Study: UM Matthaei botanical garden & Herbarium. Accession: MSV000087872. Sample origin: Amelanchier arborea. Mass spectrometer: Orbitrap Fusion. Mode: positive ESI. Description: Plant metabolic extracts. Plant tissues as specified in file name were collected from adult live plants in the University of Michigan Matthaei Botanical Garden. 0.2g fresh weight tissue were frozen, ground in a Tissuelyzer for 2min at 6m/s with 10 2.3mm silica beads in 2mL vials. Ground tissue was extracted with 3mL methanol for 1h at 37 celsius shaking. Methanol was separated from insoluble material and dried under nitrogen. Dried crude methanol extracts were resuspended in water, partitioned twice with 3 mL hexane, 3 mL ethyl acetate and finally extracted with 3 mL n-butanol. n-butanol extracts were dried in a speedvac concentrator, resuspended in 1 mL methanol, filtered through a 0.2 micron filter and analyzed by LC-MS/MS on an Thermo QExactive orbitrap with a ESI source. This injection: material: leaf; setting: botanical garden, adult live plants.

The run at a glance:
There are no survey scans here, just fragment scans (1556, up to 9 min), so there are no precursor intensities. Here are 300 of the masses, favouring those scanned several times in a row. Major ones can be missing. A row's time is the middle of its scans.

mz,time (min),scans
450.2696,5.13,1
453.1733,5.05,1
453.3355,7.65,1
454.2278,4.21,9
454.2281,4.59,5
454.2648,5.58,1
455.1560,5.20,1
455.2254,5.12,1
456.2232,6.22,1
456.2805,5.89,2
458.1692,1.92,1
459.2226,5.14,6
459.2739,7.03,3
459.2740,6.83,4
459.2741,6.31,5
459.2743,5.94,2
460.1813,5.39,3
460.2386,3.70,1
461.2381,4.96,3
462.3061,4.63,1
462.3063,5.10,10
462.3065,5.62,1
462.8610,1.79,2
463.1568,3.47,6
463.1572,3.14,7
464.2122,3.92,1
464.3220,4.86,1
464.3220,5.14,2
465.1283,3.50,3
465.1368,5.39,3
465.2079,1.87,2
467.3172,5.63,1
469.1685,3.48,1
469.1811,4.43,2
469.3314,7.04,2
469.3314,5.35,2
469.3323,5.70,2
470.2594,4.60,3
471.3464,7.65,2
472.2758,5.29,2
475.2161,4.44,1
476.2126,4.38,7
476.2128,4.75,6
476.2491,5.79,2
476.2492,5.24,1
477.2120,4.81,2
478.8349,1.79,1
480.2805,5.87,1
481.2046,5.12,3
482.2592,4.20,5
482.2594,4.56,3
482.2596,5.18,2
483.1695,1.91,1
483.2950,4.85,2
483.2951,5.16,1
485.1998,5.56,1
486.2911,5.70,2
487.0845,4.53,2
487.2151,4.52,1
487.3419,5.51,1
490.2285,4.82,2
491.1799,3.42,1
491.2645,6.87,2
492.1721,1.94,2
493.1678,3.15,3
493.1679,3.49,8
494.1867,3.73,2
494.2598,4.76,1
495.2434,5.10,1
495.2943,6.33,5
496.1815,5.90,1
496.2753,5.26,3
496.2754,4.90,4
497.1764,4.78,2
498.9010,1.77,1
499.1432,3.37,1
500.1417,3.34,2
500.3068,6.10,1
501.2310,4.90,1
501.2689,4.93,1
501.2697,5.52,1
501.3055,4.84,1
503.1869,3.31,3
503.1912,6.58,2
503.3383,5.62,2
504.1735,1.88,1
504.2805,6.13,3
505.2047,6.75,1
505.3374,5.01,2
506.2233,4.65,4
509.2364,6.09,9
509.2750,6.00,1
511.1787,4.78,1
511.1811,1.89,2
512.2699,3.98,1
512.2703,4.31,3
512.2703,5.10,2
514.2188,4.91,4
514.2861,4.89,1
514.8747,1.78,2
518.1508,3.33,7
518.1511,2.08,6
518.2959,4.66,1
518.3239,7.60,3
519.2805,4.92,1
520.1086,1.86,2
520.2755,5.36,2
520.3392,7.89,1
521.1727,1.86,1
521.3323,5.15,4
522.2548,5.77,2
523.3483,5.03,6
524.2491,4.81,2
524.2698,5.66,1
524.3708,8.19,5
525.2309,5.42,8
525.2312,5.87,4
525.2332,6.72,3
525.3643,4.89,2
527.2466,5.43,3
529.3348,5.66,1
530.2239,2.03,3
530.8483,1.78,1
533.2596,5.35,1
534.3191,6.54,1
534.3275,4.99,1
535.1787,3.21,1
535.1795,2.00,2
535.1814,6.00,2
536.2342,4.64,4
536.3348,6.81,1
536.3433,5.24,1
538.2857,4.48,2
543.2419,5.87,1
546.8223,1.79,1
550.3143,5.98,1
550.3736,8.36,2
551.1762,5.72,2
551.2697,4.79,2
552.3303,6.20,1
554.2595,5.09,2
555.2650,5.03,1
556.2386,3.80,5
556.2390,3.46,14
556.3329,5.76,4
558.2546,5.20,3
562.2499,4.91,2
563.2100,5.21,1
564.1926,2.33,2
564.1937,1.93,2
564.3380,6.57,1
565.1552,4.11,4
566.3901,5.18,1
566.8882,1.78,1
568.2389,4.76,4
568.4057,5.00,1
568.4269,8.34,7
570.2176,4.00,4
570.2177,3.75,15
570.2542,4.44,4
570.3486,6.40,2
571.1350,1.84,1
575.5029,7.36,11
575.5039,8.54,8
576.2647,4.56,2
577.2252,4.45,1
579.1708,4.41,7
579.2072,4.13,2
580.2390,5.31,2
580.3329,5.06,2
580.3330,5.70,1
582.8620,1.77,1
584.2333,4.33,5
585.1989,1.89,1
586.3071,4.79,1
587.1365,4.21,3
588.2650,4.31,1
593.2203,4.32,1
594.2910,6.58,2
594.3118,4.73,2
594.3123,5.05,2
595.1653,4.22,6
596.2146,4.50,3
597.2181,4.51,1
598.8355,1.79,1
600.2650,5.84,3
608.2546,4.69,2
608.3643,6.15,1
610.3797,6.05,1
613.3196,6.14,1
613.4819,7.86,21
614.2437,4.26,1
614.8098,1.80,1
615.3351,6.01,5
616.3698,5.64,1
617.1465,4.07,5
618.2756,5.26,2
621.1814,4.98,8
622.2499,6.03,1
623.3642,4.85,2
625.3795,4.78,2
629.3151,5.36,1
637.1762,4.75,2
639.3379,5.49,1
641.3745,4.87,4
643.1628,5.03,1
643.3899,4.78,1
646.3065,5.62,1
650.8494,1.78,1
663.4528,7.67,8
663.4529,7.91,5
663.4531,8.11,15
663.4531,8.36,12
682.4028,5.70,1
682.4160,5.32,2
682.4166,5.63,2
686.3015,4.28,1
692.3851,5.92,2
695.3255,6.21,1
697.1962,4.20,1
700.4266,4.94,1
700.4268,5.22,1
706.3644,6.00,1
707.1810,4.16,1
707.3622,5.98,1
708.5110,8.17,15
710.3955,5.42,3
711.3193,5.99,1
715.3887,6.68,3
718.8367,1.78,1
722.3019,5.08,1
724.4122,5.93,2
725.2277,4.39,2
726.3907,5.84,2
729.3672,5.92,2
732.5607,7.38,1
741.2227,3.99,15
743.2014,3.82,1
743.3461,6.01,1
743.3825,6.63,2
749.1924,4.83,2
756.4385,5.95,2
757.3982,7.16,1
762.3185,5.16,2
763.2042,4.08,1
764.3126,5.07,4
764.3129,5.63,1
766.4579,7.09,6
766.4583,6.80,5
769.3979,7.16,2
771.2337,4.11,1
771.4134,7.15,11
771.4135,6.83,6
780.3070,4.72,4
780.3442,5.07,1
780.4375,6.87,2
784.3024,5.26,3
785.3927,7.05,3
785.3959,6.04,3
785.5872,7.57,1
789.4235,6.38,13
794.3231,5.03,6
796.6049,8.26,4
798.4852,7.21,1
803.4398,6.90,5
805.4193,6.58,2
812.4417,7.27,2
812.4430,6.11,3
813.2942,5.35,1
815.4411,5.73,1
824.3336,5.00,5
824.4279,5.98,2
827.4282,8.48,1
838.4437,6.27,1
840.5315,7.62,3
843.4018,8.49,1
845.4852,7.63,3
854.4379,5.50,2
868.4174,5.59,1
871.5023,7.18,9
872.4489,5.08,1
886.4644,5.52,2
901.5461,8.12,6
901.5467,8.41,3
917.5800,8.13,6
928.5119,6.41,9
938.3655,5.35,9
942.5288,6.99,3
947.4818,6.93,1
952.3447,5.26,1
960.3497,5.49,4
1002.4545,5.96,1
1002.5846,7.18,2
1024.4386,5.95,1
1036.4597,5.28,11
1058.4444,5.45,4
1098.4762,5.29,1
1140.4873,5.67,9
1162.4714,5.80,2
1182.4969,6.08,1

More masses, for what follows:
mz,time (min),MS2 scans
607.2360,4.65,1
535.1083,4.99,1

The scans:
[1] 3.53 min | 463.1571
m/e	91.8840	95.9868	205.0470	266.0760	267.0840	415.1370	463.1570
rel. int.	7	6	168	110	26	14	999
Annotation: [M+Na]+ of C21H28O10; best candidate, uncertain: COc1cc(C(O)C(CO)Oc2c(OC)cc(C(O)C(O)CO)cc2OC)ccc1O. Estimated probability 0.61.
Assigned peaks: 205.0470 C9H10NaO4+; 266.0760 C11H15NaO6+•; 267.0840 C11H16NaO6+ loss of C10H12O4; 415.1370 C20H24NaO8+ loss of CH4O2; 463.1570 precursor
Ranked candidates for C21H28O10 [M+Na]+: COc1cc(C(O)C(CO)Oc2c(OC)cc(C(O)C(O)CO)cc2OC)ccc1O, p=0.61; not listed, p=0.39

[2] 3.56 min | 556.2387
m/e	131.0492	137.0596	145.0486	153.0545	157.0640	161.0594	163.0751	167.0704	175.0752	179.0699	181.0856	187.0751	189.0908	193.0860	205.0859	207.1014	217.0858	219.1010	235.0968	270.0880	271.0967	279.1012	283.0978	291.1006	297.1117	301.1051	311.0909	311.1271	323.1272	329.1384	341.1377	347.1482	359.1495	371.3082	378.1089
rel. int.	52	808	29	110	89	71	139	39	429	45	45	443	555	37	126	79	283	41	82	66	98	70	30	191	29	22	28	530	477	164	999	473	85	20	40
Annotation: Level 2: C26H34O12 | [M+NH4]+ | COc1cc(C(O)C2COC(c3ccc(OC4OC(CO)C(O)C(O)C4O)c(OC)c3)C2CO)ccc1O A positional isomer or stereoisomer could give the same spectrum. Class: Lignans, neolignans and related compounds / Lignan glycosides.
Assigned peaks: 137.0596 C8H9O2+; 153.0545 C8H9O3+; 157.0640 C11H9O+; 163.0751 C10H11O2+; 175.0752 C11H11O2+; 187.0751 C12H11O2+; 189.0908 C12H13O2+; 205.0859 C12H13O3+; 207.1014 C12H15O3+; 217.0858 C13H13O3+; 219.1010 C13H15O3+; 235.0968 C13H15O4+; 271.0967 C16H15O4+; 279.1012 C18H15O3+; 291.1006 C19H15O3+; 329.1384 C19H21O5+; 359.1495 C20H23O6+ loss of C6H15NO6

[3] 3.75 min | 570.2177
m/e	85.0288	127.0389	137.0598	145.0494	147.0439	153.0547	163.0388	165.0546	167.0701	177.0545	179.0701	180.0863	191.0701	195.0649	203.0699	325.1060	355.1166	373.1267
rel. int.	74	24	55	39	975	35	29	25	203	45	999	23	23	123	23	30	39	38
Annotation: Level 2: Prinsepiol-4-O-Beta-D-Glucopyranoside | C26H32O13 | [M+NH4]+ | COc1cc(C2OCC3(O)C(c4ccc(OC5OC(CO)C(O)C(O)C5O)c(OC)c4)OCC23O)ccc1O A positional isomer or stereoisomer could give the same spectrum. Belongs to Lignans, neolignans and related compounds / Lignan glycosides.
Assigned peaks: 85.0288 C4H5O2+; 137.0598 C8H9O2+; 145.0494 C6H9O4+; 147.0439 C9H7O2+; 153.0547 C8H9O3+; 167.0701 C9H11O3+; 177.0545 C10H9O3+; 179.0701 C10H11O3+; 180.0863 C6H14NO5+; 191.0701 C11H11O3+; 195.0649 C10H11O4+; 203.0699 C12H11O3+

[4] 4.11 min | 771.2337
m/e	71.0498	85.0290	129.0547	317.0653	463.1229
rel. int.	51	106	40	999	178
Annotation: Tentatively COc1cc(-c2oc3cc(OC4OC(COC5OC(C)C(O)C(O)C5O)C(O)C(O)C4O)cc(O)c3c(=O)c2OC2OC(C)C(O)C(O)C2O)ccc1O or a related isomer (C34H42O20, [M+H]+). Estimated probability 0.52. Class: Flavonoids.
Assigned peaks: 71.0498 C4H7O+; 85.0290 C4H5O2+; 317.0653 C16H13O7+; 463.1229 C22H23O11+

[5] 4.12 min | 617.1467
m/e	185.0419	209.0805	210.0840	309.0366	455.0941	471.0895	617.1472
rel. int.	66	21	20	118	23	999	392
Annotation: Kaempferol-3-O-glucoside-7-O-rhamnoside, CC1OC(Oc2cc(O)c3c(=O)c(OC4OC(CO)C(O)C(O)C4O)c(-c4ccc(O)cc4)oc3c2)C(O)C(O)C1O or a close isomer (C27H30O15, [M+Na]+). Estimated probability 0.95. Class: Flavonoids.
Assigned peaks: 185.0419 C6H10NaO5+; 309.0366 C15H10NaO6+; 471.0895 C21H20NaO11+ loss of C6H10O4; 617.1472 precursor
Ranked candidates for C27H30O15 [M+Na]+: Kaempferol-3-O-glucoside-7-O-rhamnoside, CC1OC(Oc2cc(O)c3c(=O)c(OC4OC(CO)C(O)C(O)C4O)c(-c4ccc(O)cc4)oc3c2)C(O)C(O)C1O, p=0.31; kaempferol 3-O-rhamnoside-7-O-glucoside, CC1OC(Oc2c(-c3ccc(O)cc3)oc3cc(OC4OC(CO)C(O)C(O)C4O)cc(O)c3c2=O)C(O)C(O)C1O, p=0.11; CC1OC(Oc2cc(O)cc3oc(-c4ccc(O)cc4)c(OC4OC(CO)C(O)C(O)C4O)c(=O)c23)C(O)C(O)C1O, p=0.03; not listed, p=0.55

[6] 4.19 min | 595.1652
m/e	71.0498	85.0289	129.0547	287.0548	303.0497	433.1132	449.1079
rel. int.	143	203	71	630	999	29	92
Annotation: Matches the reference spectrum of Quercetin-3,7-O-alpha-L-dirhamnopyranoside. Formula C27H30O15, ion [M+H]+, structure CC1OC(Oc2cc(O)c3c(=O)c(OC4OC(C)C(O)C(O)C4O)c(-c4ccc(O)c(O)c4)oc3c2)C(O)C(O)C1O. No standard was run, so an isomer is possible.
Assigned peaks: 71.0498 C4H7O+; 85.0289 C4H5O2+; 129.0547 C6H9O3+; 287.0548 C15H11O6+; 303.0497 C15H11O7+; 433.1132 C21H21O10+ loss of C6H10O5; 449.1079 C21H21O11+ loss of C6H10O4

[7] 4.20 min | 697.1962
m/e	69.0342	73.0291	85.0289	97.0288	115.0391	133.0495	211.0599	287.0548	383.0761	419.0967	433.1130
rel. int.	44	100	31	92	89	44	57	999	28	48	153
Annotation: Tentatively CC1OC(Oc2cc(O)c3c(=O)c(OC4OC(CO)C(O)C4OC4OCC(O)C(O)C4O)c(-c4ccc(O)cc4)oc3c2)C(O)C(O)C1O or a related isomer (C31H36O18, [M+H]+). Estimated probability 0.52. Class: Flavonoids.
Assigned peaks: 69.0342 C4H5O+; 73.0291 C3H5O2+; 97.0288 C5H5O2+; 115.0391 C5H7O3+; 133.0495 C5H9O4+; 211.0599 C10H11O5+; 287.0548 C15H11O6+; 419.0967 C20H19O10+; 433.1130 C21H21O10+

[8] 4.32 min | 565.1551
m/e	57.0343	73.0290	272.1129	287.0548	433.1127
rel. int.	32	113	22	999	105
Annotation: Tentatively Kaempferol 3-xylosyl-(1->2)-rhamnoside, CC1OC(Oc2c(-c3ccc(O)cc3)oc3cc(O)cc(O)c3c2=O)C(OC2OCC(O)C(O)C2O)C(O)C1O or a related isomer (C26H28O14, [M+H]+). Estimated probability 0.51. Class: Flavonoids.
Assigned peaks: 73.0290 C3H5O2+; 287.0548 C15H11O6+; 433.1127 C21H21O10+ loss of C5H8O4

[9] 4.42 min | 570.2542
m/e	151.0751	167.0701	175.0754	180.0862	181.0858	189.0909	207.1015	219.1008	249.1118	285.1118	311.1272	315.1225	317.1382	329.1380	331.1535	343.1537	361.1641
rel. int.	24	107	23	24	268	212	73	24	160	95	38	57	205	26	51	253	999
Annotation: Tentatively COc1cc(C2Oc3c(OC)cc(CCCO)cc3C2COC2OC(CO)C(O)C(O)C2O)cc(OC)c1O or a related isomer (C27H36O12, [M+NH4]+). Estimated probability 0.52.
Assigned peaks: 167.0701 C9H11O3+; 181.0858 C10H13O3+; 189.0909 C12H13O2+; 207.1015 C12H15O3+; 249.1118 C14H17O4+; 285.1118 C17H17O4+; 315.1225 C18H19O5+; 317.1382 C18H21O5+; 331.1535 C19H23O5+; 343.1537 C20H23O5+; 361.1641 C20H25O6+

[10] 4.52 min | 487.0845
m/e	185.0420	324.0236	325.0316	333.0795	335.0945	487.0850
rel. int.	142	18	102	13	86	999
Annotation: Likely Hyperoside, O=c1c(OC2OC(CO)C(O)C(O)C2O)c(-c2ccc(O)c(O)c2)oc2cc(O)cc(O)c12 or a close isomer (C21H20O12, [M+Na]+). Estimated probability 0.90. Class: Flavonoids.
Assigned peaks: 185.0420 C6H10NaO5+; 324.0236 C15H9NaO7+•; 325.0316 C15H10NaO7+ loss of C6H10O5; 487.0850 precursor
Ranked candidates for C21H20O12 [M+Na]+: Hyperoside, O=c1c(OC2OC(CO)C(O)C(O)C2O)c(-c2ccc(O)c(O)c2)oc2cc(O)cc(O)c12, p=0.17; Isoquercitroside, O=c1c(OC2OC(C(O)CO)C(O)C2O)c(-c2ccc(O)c(O)c2)oc2cc(O)cc(O)c12, p=0.08; not listed, p=0.75

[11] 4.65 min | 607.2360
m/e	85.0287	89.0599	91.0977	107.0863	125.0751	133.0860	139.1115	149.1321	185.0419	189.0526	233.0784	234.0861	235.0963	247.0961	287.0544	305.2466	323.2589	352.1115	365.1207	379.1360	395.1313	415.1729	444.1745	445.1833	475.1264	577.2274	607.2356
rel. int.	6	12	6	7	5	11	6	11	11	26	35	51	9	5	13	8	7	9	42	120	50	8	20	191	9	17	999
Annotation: Tentatively COc1cc(CCCO)cc(OC)c1OC(CO)Cc1cc(OC)c(OC2OC(CO)C(O)C(O)C2O)c(OC)c1 or a related isomer (C28H40O13, [M+Na]+). Estimated probability 0.52. Class: Lignan glycosides.
Assigned peaks: 89.0599 C4H9O2+; 133.0860 C6H13O3+; 149.1321 C11H17+; 185.0419 C6H10NaO5+; 189.0526 C9H10NaO3+; 233.0784 C11H14NaO4+; 234.0861 C11H15NaO4+•; 235.0963 C13H15O4+; 287.0544 C15H11O6+; 305.2466 C20H33O2+; 365.1207 C16H22NaO8+; 379.1360 C17H24NaO8+; 395.1313 C17H24NaO9+; 415.1729 C21H28NaO7+ loss of C7H12O6; 444.1745 C22H29NaO8+•; 445.1833 C22H30NaO8+ loss of C6H10O5; 577.2274 C27H38NaO12+ loss of CH2O; 607.2356 precursor

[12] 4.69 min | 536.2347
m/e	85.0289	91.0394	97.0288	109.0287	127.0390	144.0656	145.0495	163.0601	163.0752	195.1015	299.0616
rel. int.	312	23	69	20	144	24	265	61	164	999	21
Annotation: Tentatively C=CCc1cc(OC)c(OC2OC(COC3OC(CO)C(O)C(O)C3O)C(O)C(O)C2O)c(OC)c1 or a related isomer (C23H34O13, [M+NH4]+). Estimated probability 0.52.
Assigned peaks: 85.0289 C4H5O2+; 97.0288 C5H5O2+; 127.0390 C6H7O3+; 145.0495 C6H9O4+; 163.0601 C6H11O5+; 163.0752 C10H11O2+; 195.1015 C11H15O3+
Ranked candidates for C23H34O13 [M+NH4]+: C=CCc1cc(OC)c(OC2OC(COC3OC(CO)C(O)C(O)C3O)C(O)C(O)C2O)c(OC)c1, p=0.23; not listed, p=0.77

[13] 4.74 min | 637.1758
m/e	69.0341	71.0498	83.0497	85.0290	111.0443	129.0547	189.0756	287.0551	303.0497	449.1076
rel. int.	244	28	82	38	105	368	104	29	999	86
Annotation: Tentatively Quercetin 3-(4''-acetylrhamnoside) 7-rhamnoside, CC(=O)OC1C(C)OC(Oc2c(-c3ccc(O)c(O)c3)oc3cc(OC4OC(C)C(O)C(O)C4O)cc(O)c3c2=O)C(O)C1O or a related isomer (C29H32O16, [M+H]+). Estimated probability 0.54. Class: Flavonoids.
Assigned peaks: 69.0341 C4H5O+; 83.0497 C5H7O+; 111.0443 C6H7O2+; 129.0547 C6H9O3+; 189.0756 C8H13O5+; 303.0497 C15H11O7+; 449.1076 C21H21O11+ loss of C8H12O5

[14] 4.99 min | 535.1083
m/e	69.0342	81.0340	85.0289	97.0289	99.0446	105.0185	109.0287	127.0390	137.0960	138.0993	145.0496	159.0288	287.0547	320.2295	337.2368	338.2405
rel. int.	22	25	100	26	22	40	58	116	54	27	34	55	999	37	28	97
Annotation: Likely UNII-Y21Y84KXUM, O=C(O)CC(=O)OCC1OC(Oc2c(-c3ccc(O)cc3)oc3cc(O)cc(O)c3c2=O)C(O)C(O)C1O or a close isomer (C24H22O14, [M+H]+). Estimated probability 0.75.
Assigned peaks: 85.0289 C4H5O2+; 109.0287 C6H5O2+; 127.0390 C6H7O3+; 137.0960 C9H13O+; 159.0288 C6H7O5+; 287.0547 C15H11O6+

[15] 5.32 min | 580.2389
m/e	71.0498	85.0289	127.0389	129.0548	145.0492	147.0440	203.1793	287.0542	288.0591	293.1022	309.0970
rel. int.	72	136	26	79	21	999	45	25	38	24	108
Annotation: Tentatively CC1OC(OC2C(O)C(OCc3ccccc3)OC(CO)C2OC(=O)C=Cc2ccc(O)cc2)C(O)C(O)C1O or a related isomer (C28H34O12, [M+NH4]+). Estimated probability 0.52. Class: Cinnamic acids and derivatives.
Assigned peaks: 71.0498 C4H7O+; 85.0289 C4H5O2+; 129.0548 C6H9O3+; 147.0440 C9H7O2+; 203.1793 C15H23+; 309.0970 C15H17O7+

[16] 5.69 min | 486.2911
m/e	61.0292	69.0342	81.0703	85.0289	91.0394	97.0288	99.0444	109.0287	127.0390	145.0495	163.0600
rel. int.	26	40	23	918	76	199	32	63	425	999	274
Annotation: Tentatively CCCCCCCCCOC1OC(CO)C(OC2OC(CO)C(O)C(O)C2O)C(O)C1O or a related isomer (C21H40O11, [M+NH4]+). Estimated probability 0.51. Class: Fatty Acyls.
Assigned peaks: 85.0289 C4H5O2+; 91.0394 C3H7O3+; 97.0288 C5H5O2+; 109.0287 C6H5O2+; 127.0390 C6H7O3+; 145.0495 C6H9O4+; 163.0600 C6H11O5+
Ranked candidates for C21H40O11 [M+NH4]+: CCCCCCCCCOC1OC(CO)C(OC2OC(CO)C(O)C(O)C2O)C(O)C1O, p=0.14; not listed, p=0.86

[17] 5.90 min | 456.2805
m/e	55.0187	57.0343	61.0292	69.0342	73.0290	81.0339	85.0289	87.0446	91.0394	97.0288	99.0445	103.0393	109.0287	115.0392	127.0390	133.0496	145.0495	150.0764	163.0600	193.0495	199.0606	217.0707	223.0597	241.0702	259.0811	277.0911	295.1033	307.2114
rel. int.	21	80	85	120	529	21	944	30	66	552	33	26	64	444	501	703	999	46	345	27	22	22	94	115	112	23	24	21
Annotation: Tentatively CCCCCCCCOC1OC(COC2OC(C)C(O)C(O)C2O)C(O)C(O)C1O or a related isomer (C20H38O10, [M+NH4]+). Estimated probability 0.52. Class: Fatty Acyls.
Assigned peaks: 57.0343 C3H5O+; 61.0292 C2H5O2+; 69.0342 C4H5O+; 73.0290 C3H5O2+; 85.0289 C4H5O2+; 91.0394 C3H7O3+; 97.0288 C5H5O2+; 109.0287 C6H5O2+; 115.0392 C5H7O3+; 127.0390 C6H7O3+; 133.0496 C5H9O4+; 145.0495 C6H9O4+; 150.0764 C5H12NO4+; 163.0600 C6H11O5+; 223.0597 C11H11O5+; 241.0702 C11H13O6+

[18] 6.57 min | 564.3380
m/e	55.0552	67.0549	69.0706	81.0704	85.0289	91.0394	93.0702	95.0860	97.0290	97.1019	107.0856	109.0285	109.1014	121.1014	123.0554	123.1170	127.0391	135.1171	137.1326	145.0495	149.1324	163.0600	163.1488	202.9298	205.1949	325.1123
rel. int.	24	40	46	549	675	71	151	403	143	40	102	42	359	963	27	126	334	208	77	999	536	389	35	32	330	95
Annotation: Tentatively CC(C)=CCCC(C)=CCCC(C)=CCOC1OC(CO)C(OC2OC(CO)C(O)C(O)C2O)C(O)C1O or a related isomer (C27H46O11, [M+NH4]+). Estimated probability 0.51.
Assigned peaks: 67.0549 C5H7+; 69.0706 C5H9+; 81.0704 C6H9+; 85.0289 C4H5O2+; 91.0394 C3H7O3+; 93.0702 C7H9+; 95.0860 C7H11+; 97.0290 C5H5O2+; 107.0856 C8H11+; 109.0285 C6H5O2+; 109.1014 C8H13+; 121.1014 C9H13+; 123.1170 C9H15+; 127.0391 C6H7O3+; 135.1171 C10H15+; 137.1326 C10H17+; 145.0495 C6H9O4+; 149.1324 C11H17+; 163.0600 C6H11O5+; 205.1949 C15H25+; 325.1123 C12H21O10+
Ranked candidates for C27H46O11 [M+NH4]+: CC(C)=CCCC(C)=CCCC(C)=CCOC1OC(CO)C(OC2OC(CO)C(O)C(O)C2O)C(O)C1O, p=0.16; CC(C)=CCCC(C)=CCCC(C)=CCOC1OC(COC2OC(CO)C(O)C(O)C2O)C(O)C(O)C1O (in silico), p=0.04; not listed, p=0.80

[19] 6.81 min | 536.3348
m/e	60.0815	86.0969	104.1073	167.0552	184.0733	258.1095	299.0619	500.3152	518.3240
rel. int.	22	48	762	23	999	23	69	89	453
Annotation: Tentatively the lipid LPC 18:2;O (C26H50NO8P, [M+H]+). Estimated probability 0.94.
Assigned peaks: 86.0969 C5H12N+; 104.1073 C5H14NO+; 184.0733 C5H15NO4P+; 500.3152 C26H47NO6P+ loss of 2 H2O; 518.3240 C26H49NO7P+ loss of H2O

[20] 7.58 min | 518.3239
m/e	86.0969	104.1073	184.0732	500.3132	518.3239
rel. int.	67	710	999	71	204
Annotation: lysophosphatidylcholine; LPC 18:3; C26H48NO7P; [M+H]+.
Assigned peaks: 86.0969 C5H12N+; 104.1073 C5H14NO+; 184.0732 C5H15NO4P+; 500.3132 C26H47NO6P+ loss of H2O; 518.3239 precursor

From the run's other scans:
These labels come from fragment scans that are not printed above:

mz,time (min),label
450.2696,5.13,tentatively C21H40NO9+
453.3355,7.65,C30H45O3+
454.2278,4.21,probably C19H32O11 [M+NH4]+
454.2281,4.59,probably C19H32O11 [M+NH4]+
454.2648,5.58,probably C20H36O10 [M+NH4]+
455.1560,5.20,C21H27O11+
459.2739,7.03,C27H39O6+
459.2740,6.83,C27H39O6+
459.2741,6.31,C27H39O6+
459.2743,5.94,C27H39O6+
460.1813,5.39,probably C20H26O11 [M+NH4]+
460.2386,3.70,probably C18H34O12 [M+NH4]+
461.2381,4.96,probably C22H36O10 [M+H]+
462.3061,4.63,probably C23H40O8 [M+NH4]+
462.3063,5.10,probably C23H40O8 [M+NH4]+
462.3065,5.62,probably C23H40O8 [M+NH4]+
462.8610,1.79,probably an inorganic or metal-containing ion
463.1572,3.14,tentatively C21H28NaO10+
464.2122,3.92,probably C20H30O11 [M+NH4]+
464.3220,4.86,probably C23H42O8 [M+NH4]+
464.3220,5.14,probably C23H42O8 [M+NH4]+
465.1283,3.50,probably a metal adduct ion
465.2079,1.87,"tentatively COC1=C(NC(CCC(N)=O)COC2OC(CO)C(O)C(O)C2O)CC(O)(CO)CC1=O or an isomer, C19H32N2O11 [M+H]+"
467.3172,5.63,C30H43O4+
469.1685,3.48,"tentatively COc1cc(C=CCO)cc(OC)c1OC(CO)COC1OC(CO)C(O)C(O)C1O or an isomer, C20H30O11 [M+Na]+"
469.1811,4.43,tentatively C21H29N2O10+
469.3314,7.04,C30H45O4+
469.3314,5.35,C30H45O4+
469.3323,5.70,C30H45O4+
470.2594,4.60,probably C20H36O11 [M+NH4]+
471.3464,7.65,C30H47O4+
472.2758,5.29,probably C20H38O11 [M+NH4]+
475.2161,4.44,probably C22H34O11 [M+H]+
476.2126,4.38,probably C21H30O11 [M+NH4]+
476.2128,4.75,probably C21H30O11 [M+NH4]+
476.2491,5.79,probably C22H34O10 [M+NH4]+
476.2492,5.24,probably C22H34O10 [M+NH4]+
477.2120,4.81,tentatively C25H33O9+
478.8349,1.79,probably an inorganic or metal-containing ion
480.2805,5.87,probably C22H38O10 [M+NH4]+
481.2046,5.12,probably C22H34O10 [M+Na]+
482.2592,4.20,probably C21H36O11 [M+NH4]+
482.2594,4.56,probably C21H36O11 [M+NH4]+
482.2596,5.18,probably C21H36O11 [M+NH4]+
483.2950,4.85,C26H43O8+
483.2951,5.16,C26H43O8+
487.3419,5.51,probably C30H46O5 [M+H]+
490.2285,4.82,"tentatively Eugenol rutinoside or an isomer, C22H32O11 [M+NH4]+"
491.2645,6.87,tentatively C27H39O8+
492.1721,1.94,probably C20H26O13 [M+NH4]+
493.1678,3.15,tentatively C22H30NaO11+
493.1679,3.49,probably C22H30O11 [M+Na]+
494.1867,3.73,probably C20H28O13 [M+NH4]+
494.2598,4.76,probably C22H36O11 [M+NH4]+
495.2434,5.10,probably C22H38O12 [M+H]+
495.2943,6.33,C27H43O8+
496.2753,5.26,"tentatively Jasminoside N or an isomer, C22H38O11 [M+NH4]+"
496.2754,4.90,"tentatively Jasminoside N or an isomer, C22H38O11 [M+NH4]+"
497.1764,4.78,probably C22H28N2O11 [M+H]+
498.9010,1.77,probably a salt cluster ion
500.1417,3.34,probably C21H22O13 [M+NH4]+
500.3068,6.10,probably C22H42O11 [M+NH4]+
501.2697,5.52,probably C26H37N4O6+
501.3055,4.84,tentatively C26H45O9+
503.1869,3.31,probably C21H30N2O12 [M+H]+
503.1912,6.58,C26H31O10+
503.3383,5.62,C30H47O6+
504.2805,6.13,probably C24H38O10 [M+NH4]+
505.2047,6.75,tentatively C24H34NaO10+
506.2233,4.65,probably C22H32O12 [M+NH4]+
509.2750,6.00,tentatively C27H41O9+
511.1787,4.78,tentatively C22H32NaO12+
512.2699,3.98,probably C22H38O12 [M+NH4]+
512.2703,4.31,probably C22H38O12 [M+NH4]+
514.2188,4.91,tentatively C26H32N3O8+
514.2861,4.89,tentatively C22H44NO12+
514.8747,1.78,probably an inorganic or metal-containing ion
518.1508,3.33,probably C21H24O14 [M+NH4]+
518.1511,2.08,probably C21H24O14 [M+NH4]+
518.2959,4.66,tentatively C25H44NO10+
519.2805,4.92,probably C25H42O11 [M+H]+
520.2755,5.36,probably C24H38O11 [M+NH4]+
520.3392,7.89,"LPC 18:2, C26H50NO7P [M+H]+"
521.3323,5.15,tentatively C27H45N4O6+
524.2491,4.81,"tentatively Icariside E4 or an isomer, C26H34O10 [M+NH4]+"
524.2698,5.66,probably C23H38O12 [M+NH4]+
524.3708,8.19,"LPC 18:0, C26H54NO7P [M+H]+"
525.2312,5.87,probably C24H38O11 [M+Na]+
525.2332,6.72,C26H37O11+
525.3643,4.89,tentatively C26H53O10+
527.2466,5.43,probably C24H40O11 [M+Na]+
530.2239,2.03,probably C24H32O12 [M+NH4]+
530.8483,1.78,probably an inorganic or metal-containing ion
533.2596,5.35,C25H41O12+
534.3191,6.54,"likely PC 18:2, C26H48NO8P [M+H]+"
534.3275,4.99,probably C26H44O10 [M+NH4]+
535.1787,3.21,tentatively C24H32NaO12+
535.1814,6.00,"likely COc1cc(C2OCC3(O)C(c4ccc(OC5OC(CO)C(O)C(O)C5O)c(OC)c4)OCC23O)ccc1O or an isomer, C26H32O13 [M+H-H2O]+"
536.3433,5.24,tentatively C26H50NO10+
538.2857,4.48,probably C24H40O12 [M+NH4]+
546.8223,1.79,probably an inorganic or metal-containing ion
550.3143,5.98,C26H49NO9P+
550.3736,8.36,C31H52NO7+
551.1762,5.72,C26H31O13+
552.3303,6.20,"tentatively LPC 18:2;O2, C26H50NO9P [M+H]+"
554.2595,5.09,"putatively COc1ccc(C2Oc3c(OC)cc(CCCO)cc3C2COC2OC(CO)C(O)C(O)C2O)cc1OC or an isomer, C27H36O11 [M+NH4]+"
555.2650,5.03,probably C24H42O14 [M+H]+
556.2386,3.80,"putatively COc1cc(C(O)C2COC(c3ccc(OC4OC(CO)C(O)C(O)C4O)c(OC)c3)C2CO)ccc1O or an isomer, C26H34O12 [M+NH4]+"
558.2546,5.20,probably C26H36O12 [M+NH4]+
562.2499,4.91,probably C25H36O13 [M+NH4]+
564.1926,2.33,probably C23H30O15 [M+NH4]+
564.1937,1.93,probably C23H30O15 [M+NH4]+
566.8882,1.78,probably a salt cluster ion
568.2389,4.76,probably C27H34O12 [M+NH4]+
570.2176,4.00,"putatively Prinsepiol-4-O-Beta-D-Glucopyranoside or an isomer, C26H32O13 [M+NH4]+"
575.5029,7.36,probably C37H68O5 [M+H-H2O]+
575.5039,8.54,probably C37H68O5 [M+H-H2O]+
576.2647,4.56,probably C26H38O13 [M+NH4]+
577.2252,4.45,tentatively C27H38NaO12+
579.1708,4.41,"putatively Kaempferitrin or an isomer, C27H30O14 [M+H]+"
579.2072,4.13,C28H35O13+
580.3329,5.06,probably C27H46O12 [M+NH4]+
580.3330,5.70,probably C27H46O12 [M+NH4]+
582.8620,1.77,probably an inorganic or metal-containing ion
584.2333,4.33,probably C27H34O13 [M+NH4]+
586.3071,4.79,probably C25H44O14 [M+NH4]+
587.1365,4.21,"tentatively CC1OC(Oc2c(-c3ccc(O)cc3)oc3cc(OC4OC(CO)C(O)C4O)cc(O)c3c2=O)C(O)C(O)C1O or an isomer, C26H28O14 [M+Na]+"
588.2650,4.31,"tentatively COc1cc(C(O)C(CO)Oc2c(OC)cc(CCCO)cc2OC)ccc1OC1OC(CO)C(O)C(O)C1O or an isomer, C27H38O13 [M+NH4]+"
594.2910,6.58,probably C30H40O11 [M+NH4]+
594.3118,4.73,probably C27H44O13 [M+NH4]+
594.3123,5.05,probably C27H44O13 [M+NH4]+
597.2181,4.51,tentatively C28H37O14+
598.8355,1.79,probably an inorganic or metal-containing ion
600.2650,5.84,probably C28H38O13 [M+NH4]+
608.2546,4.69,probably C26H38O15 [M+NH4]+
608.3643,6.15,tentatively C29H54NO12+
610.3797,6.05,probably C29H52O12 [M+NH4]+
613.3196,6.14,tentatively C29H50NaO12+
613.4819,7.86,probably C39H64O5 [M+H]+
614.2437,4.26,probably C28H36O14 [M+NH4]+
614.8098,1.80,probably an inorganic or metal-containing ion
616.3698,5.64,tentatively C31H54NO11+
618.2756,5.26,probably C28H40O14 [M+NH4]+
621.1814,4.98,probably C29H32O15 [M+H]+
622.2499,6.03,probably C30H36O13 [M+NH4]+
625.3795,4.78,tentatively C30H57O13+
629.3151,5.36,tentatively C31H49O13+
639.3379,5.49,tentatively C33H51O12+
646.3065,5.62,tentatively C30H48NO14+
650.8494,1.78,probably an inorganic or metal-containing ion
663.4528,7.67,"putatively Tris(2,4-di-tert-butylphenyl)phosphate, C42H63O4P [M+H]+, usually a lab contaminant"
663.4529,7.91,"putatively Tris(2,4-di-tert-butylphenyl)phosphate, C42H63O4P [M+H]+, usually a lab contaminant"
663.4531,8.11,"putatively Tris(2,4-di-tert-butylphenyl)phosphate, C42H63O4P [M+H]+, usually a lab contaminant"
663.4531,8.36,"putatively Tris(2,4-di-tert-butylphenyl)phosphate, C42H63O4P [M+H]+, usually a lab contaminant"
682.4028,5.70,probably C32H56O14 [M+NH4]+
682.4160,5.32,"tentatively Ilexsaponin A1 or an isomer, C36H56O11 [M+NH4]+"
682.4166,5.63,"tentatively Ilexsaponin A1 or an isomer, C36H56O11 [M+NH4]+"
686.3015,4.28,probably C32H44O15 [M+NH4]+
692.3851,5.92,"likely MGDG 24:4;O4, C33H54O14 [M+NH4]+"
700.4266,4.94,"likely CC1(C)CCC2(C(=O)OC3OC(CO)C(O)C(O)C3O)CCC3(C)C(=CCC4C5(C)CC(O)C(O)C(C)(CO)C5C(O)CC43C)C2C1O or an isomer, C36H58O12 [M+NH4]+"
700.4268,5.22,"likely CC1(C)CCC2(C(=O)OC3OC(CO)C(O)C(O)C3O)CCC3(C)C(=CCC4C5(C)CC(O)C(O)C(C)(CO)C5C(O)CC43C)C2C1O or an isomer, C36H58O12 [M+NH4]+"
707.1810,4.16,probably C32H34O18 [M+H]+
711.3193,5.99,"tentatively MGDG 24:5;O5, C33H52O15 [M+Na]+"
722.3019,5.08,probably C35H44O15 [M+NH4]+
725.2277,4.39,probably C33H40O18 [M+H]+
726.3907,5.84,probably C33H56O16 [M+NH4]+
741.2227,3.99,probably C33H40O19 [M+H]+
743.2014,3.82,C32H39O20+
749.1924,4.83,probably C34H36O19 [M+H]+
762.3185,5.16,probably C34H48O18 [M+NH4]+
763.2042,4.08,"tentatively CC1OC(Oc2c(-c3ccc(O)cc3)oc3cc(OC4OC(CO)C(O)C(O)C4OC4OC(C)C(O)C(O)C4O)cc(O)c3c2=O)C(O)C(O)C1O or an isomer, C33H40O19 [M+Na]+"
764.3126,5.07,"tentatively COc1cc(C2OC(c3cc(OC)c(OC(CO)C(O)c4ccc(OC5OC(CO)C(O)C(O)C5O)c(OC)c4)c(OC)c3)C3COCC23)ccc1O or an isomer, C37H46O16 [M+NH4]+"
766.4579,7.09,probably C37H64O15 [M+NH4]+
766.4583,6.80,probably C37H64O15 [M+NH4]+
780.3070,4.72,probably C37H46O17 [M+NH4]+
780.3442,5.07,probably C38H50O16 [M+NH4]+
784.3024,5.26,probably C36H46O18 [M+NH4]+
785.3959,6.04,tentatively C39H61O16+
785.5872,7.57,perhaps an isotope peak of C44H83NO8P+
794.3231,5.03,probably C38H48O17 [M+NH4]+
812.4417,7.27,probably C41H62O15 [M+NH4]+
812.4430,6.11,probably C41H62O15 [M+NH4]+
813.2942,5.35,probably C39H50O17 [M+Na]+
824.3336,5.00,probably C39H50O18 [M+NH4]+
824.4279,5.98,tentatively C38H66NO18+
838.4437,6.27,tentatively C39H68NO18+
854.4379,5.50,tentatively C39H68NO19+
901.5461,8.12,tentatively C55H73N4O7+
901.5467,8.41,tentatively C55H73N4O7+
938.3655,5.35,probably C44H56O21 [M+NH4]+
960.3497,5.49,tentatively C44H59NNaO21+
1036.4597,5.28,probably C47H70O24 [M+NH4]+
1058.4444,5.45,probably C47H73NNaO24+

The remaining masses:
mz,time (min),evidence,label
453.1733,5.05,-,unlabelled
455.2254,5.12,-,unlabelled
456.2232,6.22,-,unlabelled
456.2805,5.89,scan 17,"tentatively CCCCCCCCOC1OC(COC2OC(C)C(O)C(O)C2O)C(O)C(O)C1O or an isomer, C20H38O10 [M+NH4]+"
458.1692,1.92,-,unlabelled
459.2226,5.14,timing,probably [M+H]+ of the molecule that gives 481.2046 (C22H34O10)
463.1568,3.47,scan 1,"tentatively COc1cc(C(O)C(CO)Oc2c(OC)cc(C(O)C(O)CO)cc2OC)ccc1O, C21H28O10 [M+Na]+"
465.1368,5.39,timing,probably [M+Na]+ of the molecule that gives 460.1813 (C20H26O11)
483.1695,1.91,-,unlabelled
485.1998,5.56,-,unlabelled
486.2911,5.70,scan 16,"tentatively CCCCCCCCCOC1OC(CO)C(OC2OC(CO)C(O)C(O)C2O)C(O)C1O or an isomer, C21H40O11 [M+NH4]+"
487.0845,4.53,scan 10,"likely Hyperoside or an isomer, C21H20O12 [M+Na]+"
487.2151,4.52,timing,probably [M+Na]+ of the molecule that gives 482.2594 (C21H36O11)
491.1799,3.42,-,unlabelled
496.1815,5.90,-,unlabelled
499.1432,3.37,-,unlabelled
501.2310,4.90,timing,probably [M+Na]+ of the molecule that gives 496.2754 (tentatively Jasminoside N or an isomer)
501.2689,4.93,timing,probably [M+H-H2O]+ of the molecule that gives 519.2805 (C25H42O11)
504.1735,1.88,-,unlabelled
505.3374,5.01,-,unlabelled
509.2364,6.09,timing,probably [M+Na]+ of the molecule that gives 504.2805 (C24H38O10)
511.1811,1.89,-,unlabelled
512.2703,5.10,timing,probably [M+NH4]+ of the molecule that gives 495.2434 (C22H38O12)
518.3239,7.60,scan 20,"LPC 18:3, C26H48NO7P [M+H]+"
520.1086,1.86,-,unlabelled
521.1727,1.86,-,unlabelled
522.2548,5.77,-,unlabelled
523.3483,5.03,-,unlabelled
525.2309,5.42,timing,probably [M+Na]+ of the molecule that gives 520.2755 (C24H38O11)
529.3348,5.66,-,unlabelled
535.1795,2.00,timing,probably [M+Na]+ of the molecule that gives 530.2239 (C24H32O12)
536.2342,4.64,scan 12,"tentatively C=CCc1cc(OC)c(OC2OC(COC3OC(CO)C(O)C(O)C3O)C(O)C(O)C2O)c(OC)c1 or an isomer, C23H34O13 [M+NH4]+"
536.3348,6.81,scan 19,"tentatively LPC 18:2;O, C26H50NO8P [M+H]+"
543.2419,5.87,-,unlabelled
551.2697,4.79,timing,probably [M+H-H2O]+ of the molecule that gives 586.3071 (C25H44O14)
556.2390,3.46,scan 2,"putatively COc1cc(C(O)C2COC(c3ccc(OC4OC(CO)C(O)C(O)C4O)c(OC)c3)C2CO)ccc1O or an isomer, C26H34O12 [M+NH4]+"
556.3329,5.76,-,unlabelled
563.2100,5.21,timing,probably [M+Na]+ of the molecule that gives 558.2546 (C26H36O12)
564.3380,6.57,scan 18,"tentatively CC(C)=CCCC(C)=CCCC(C)=CCOC1OC(CO)C(OC2OC(CO)C(O)C(O)C2O)C(O)C1O or an isomer, C27H46O11 [M+NH4]+"
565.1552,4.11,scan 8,"tentatively Kaempferol 3-xylosyl-(1->2)-rhamnoside or an isomer, C26H28O14 [M+H]+"
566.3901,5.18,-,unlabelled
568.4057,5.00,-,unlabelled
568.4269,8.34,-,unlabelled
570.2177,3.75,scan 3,"putatively Prinsepiol-4-O-Beta-D-Glucopyranoside or an isomer, C26H32O13 [M+NH4]+"
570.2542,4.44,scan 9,"tentatively COc1cc(C2Oc3c(OC)cc(CCCO)cc3C2COC2OC(CO)C(O)C(O)C2O)cc(OC)c1O or an isomer, C27H36O12 [M+NH4]+"
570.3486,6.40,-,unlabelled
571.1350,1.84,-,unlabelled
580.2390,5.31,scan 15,"tentatively CC1OC(OC2C(O)C(OCc3ccccc3)OC(CO)C2OC(=O)C=Cc2ccc(O)cc2)C(O)C(O)C1O or an isomer, C28H34O12 [M+NH4]+"
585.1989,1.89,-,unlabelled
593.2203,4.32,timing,probably [M+Na]+ of the molecule that gives 588.2650 (C27H38O13)
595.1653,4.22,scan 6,"putatively Quercetin-3,7-O-alpha-L-dirhamnopyranoside or an isomer, C27H30O15 [M+H]+"
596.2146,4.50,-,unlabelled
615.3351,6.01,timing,probably [M+Na]+ of the molecule that gives 610.3797 (C29H52O12)
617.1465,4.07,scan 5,"Kaempferol-3-O-glucoside-7-O-rhamnoside or an isomer, C27H30O15 [M+Na]+"
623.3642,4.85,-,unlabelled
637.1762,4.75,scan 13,"tentatively Quercetin 3-(4''-acetylrhamnoside) 7-rhamnoside or an isomer, C29H32O16 [M+H]+"
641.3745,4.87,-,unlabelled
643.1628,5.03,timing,probably [M+Na]+ of the molecule that gives 621.1814 (C29H32O15)
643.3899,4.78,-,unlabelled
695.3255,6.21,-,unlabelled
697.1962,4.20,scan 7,"tentatively CC1OC(Oc2cc(O)c3c(=O)c(OC4OC(CO)C(O)C4OC4OCC(O)C(O)C4O)c(-c4ccc(O)cc4)oc3c2)C(O)C(O)C1O or an isomer, C31H36O18 [M+H]+"
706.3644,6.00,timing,probably [M+NH4]+ of the molecule that gives 711.3193 (tentatively MGDG 24:5;O5)
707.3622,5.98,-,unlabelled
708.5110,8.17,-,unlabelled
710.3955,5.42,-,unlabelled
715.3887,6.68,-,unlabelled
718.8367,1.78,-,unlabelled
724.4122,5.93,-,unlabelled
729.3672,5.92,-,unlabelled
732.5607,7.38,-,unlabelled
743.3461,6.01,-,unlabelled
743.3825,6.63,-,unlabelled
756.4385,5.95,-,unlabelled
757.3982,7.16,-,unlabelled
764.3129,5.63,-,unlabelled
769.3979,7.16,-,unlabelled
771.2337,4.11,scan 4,"tentatively COc1cc(-c2oc3cc(OC4OC(COC5OC(C)C(O)C(O)C5O)C(O)C(O)C4O)cc(O)c3c(=O)c2OC2OC(C)C(O)C(O)C2O)ccc1O or an isomer, C34H42O20 [M+H]+"
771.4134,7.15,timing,probably [M+Na]+ of the molecule that gives 766.4579 (C37H64O15)
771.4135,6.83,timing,probably [M+Na]+ of the molecule that gives 766.4583 (C37H64O15)
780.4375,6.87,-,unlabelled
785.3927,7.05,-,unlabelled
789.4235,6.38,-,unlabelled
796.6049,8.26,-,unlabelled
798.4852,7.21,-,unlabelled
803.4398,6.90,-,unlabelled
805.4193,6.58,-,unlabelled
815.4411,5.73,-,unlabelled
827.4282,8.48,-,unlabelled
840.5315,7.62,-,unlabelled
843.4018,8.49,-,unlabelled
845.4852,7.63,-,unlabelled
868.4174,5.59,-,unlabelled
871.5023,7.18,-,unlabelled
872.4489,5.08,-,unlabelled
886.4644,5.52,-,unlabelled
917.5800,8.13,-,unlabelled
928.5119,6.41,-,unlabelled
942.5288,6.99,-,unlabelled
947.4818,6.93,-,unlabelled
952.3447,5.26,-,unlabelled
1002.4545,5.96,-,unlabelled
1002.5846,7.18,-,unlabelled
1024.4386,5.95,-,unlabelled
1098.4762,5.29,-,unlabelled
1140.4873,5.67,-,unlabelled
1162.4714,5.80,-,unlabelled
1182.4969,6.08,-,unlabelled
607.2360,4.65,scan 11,"tentatively COc1cc(CCCO)cc(OC)c1OC(CO)Cc1cc(OC)c(OC2OC(CO)C(O)C(O)C2O)c(OC)c1 or an isomer, C28H40O13 [M+Na]+"
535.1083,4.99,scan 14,"likely UNII-Y21Y84KXUM or an isomer, C24H22O14 [M+H]+"

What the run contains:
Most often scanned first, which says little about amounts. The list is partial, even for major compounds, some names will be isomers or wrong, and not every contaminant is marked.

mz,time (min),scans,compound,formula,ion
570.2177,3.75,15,putatively Prinsepiol-4-O-Beta-D-Glucopyranoside or an isomer,C26H32O13,[M+NH4]+
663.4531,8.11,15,"putatively Tris(2,4-di-tert-butylphenyl)phosphate, usually a lab contaminant",C42H63O4P,[M+H]+
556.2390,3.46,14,putatively COc1cc(C(O)C2COC(c3ccc(OC4OC(CO)C(O)C(O)C4O)c(OC)c3)C2CO)ccc1O or an isomer,C26H34O12,[M+NH4]+
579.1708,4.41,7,putatively Kaempferitrin or an isomer,C27H30O14,[M+H]+
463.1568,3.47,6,tentatively COc1cc(C(O)C(CO)Oc2c(OC)cc(C(O)C(O)CO)cc2OC)ccc1O,C21H28O10,[M+Na]+
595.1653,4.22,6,"putatively Quercetin-3,7-O-alpha-L-dirhamnopyranoside or an isomer",C27H30O15,[M+H]+
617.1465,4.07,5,Kaempferol-3-O-glucoside-7-O-rhamnoside or an isomer,C27H30O15,[M+Na]+
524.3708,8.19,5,LPC 18:0,C26H54NO7P,[M+H]+
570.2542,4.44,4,tentatively COc1cc(C2Oc3c(OC)cc(CCCO)cc3C2COC2OC(CO)C(O)C(O)C2O)cc(OC)c1O or an isomer,C27H36O12,[M+NH4]+
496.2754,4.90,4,tentatively Jasminoside N or an isomer,C22H38O11,[M+NH4]+
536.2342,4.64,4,tentatively C=CCc1cc(OC)c(OC2OC(COC3OC(CO)C(O)C(O)C3O)C(O)C(O)C2O)c(OC)c1 or an isomer,C23H34O13,[M+NH4]+
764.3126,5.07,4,tentatively COc1cc(C2OC(c3cc(OC)c(OC(CO)C(O)c4ccc(OC5OC(CO)C(O)C(O)C5O)c(OC)c4)c(OC)c3)C3COCC23)ccc1O or an isomer,C37H46O16,[M+NH4]+
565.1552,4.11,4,tentatively Kaempferol 3-xylosyl-(1->2)-rhamnoside or an isomer,C26H28O14,[M+H]+
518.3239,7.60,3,LPC 18:3,C26H48NO7P,[M+H]+
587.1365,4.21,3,tentatively CC1OC(Oc2c(-c3ccc(O)cc3)oc3cc(OC4OC(CO)C(O)C4O)cc(O)c3c2=O)C(O)C(O)C1O or an isomer,C26H28O14,[M+Na]+
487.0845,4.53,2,likely Hyperoside or an isomer,C21H20O12,[M+Na]+
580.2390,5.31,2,tentatively CC1OC(OC2C(O)C(OCc3ccccc3)OC(CO)C2OC(=O)C=Cc2ccc(O)cc2)C(O)C(O)C1O or an isomer,C28H34O12,[M+NH4]+
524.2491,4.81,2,tentatively Icariside E4 or an isomer,C26H34O10,[M+NH4]+
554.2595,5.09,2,putatively COc1ccc(C2Oc3c(OC)cc(CCCO)cc3C2COC2OC(CO)C(O)C(O)C2O)cc1OC or an isomer,C27H36O11,[M+NH4]+
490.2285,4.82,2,tentatively Eugenol rutinoside or an isomer,C22H32O11,[M+NH4]+
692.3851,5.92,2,likely MGDG 24:4;O4,C33H54O14,[M+NH4]+
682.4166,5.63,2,tentatively Ilexsaponin A1 or an isomer,C36H56O11,[M+NH4]+
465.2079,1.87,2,tentatively COC1=C(NC(CCC(N)=O)COC2OC(CO)C(O)C(O)C2O)CC(O)(CO)CC1=O or an isomer,C19H32N2O11,[M+H]+
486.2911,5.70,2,tentatively CCCCCCCCCOC1OC(CO)C(OC2OC(CO)C(O)C(O)C2O)C(O)C1O or an isomer,C21H40O11,[M+NH4]+
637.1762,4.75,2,tentatively Quercetin 3-(4''-acetylrhamnoside) 7-rhamnoside or an isomer,C29H32O16,[M+H]+
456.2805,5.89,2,tentatively CCCCCCCCOC1OC(COC2OC(C)C(O)C(O)C2O)C(O)C(O)C1O or an isomer,C20H38O10,[M+NH4]+
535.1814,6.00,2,likely COc1cc(C2OCC3(O)C(c4ccc(OC5OC(CO)C(O)C(O)C5O)c(OC)c4)OCC23O)ccc1O or an isomer,C26H32O13,[M+H-H2O]+
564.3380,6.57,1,tentatively CC(C)=CCCC(C)=CCCC(C)=CCOC1OC(CO)C(OC2OC(CO)C(O)C(O)C2O)C(O)C1O or an isomer,C27H46O11,[M+NH4]+
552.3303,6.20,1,tentatively LPC 18:2;O2,C26H50NO9P,[M+H]+
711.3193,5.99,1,tentatively MGDG 24:5;O5,C33H52O15,[M+Na]+
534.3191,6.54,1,likely PC 18:2,C26H48NO8P,[M+H]+
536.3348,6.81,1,tentatively LPC 18:2;O,C26H50NO8P,[M+H]+
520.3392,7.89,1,LPC 18:2,C26H50NO7P,[M+H]+
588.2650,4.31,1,tentatively COc1cc(C(O)C(CO)Oc2c(OC)cc(CCCO)cc2OC)ccc1OC1OC(CO)C(O)C(O)C1O or an isomer,C27H38O13,[M+NH4]+
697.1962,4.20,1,tentatively CC1OC(Oc2cc(O)c3c(=O)c(OC4OC(CO)C(O)C4OC4OCC(O)C(O)C4O)c(-c4ccc(O)cc4)oc3c2)C(O)C(O)C1O or an isomer,C31H36O18,[M+H]+
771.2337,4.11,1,tentatively COc1cc(-c2oc3cc(OC4OC(COC5OC(C)C(O)C(O)C5O)C(O)C(O)C4O)cc(O)c3c(=O)c2OC2OC(C)C(O)C(O)C2O)ccc1O or an isomer,C34H42O20,[M+H]+
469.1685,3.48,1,tentatively COc1cc(C=CCO)cc(OC)c1OC(CO)COC1OC(CO)C(O)C(O)C1O or an isomer,C20H30O11,[M+Na]+
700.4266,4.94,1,likely CC1(C)CCC2(C(=O)OC3OC(CO)C(O)C(O)C3O)CCC3(C)C(=CCC4C5(C)CC(O)C(O)C(C)(CO)C5C(O)CC43C)C2C1O or an isomer,C36H58O12,[M+NH4]+
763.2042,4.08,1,tentatively CC1OC(Oc2c(-c3ccc(O)cc3)oc3cc(OC4OC(CO)C(O)C(O)C4OC4OC(C)C(O)C(O)C4O)cc(O)c3c2=O)C(O)C(O)C1O or an isomer,C33H40O19,[M+Na]+
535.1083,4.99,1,likely UNII-Y21Y84KXUM or an isomer,C24H22O14,[M+H]+
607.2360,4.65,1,tentatively COc1cc(CCCO)cc(OC)c1OC(CO)Cc1cc(OC)c(OC2OC(CO)C(O)C(O)C2O)c(OC)c1 or an isomer,C28H40O13,[M+Na]+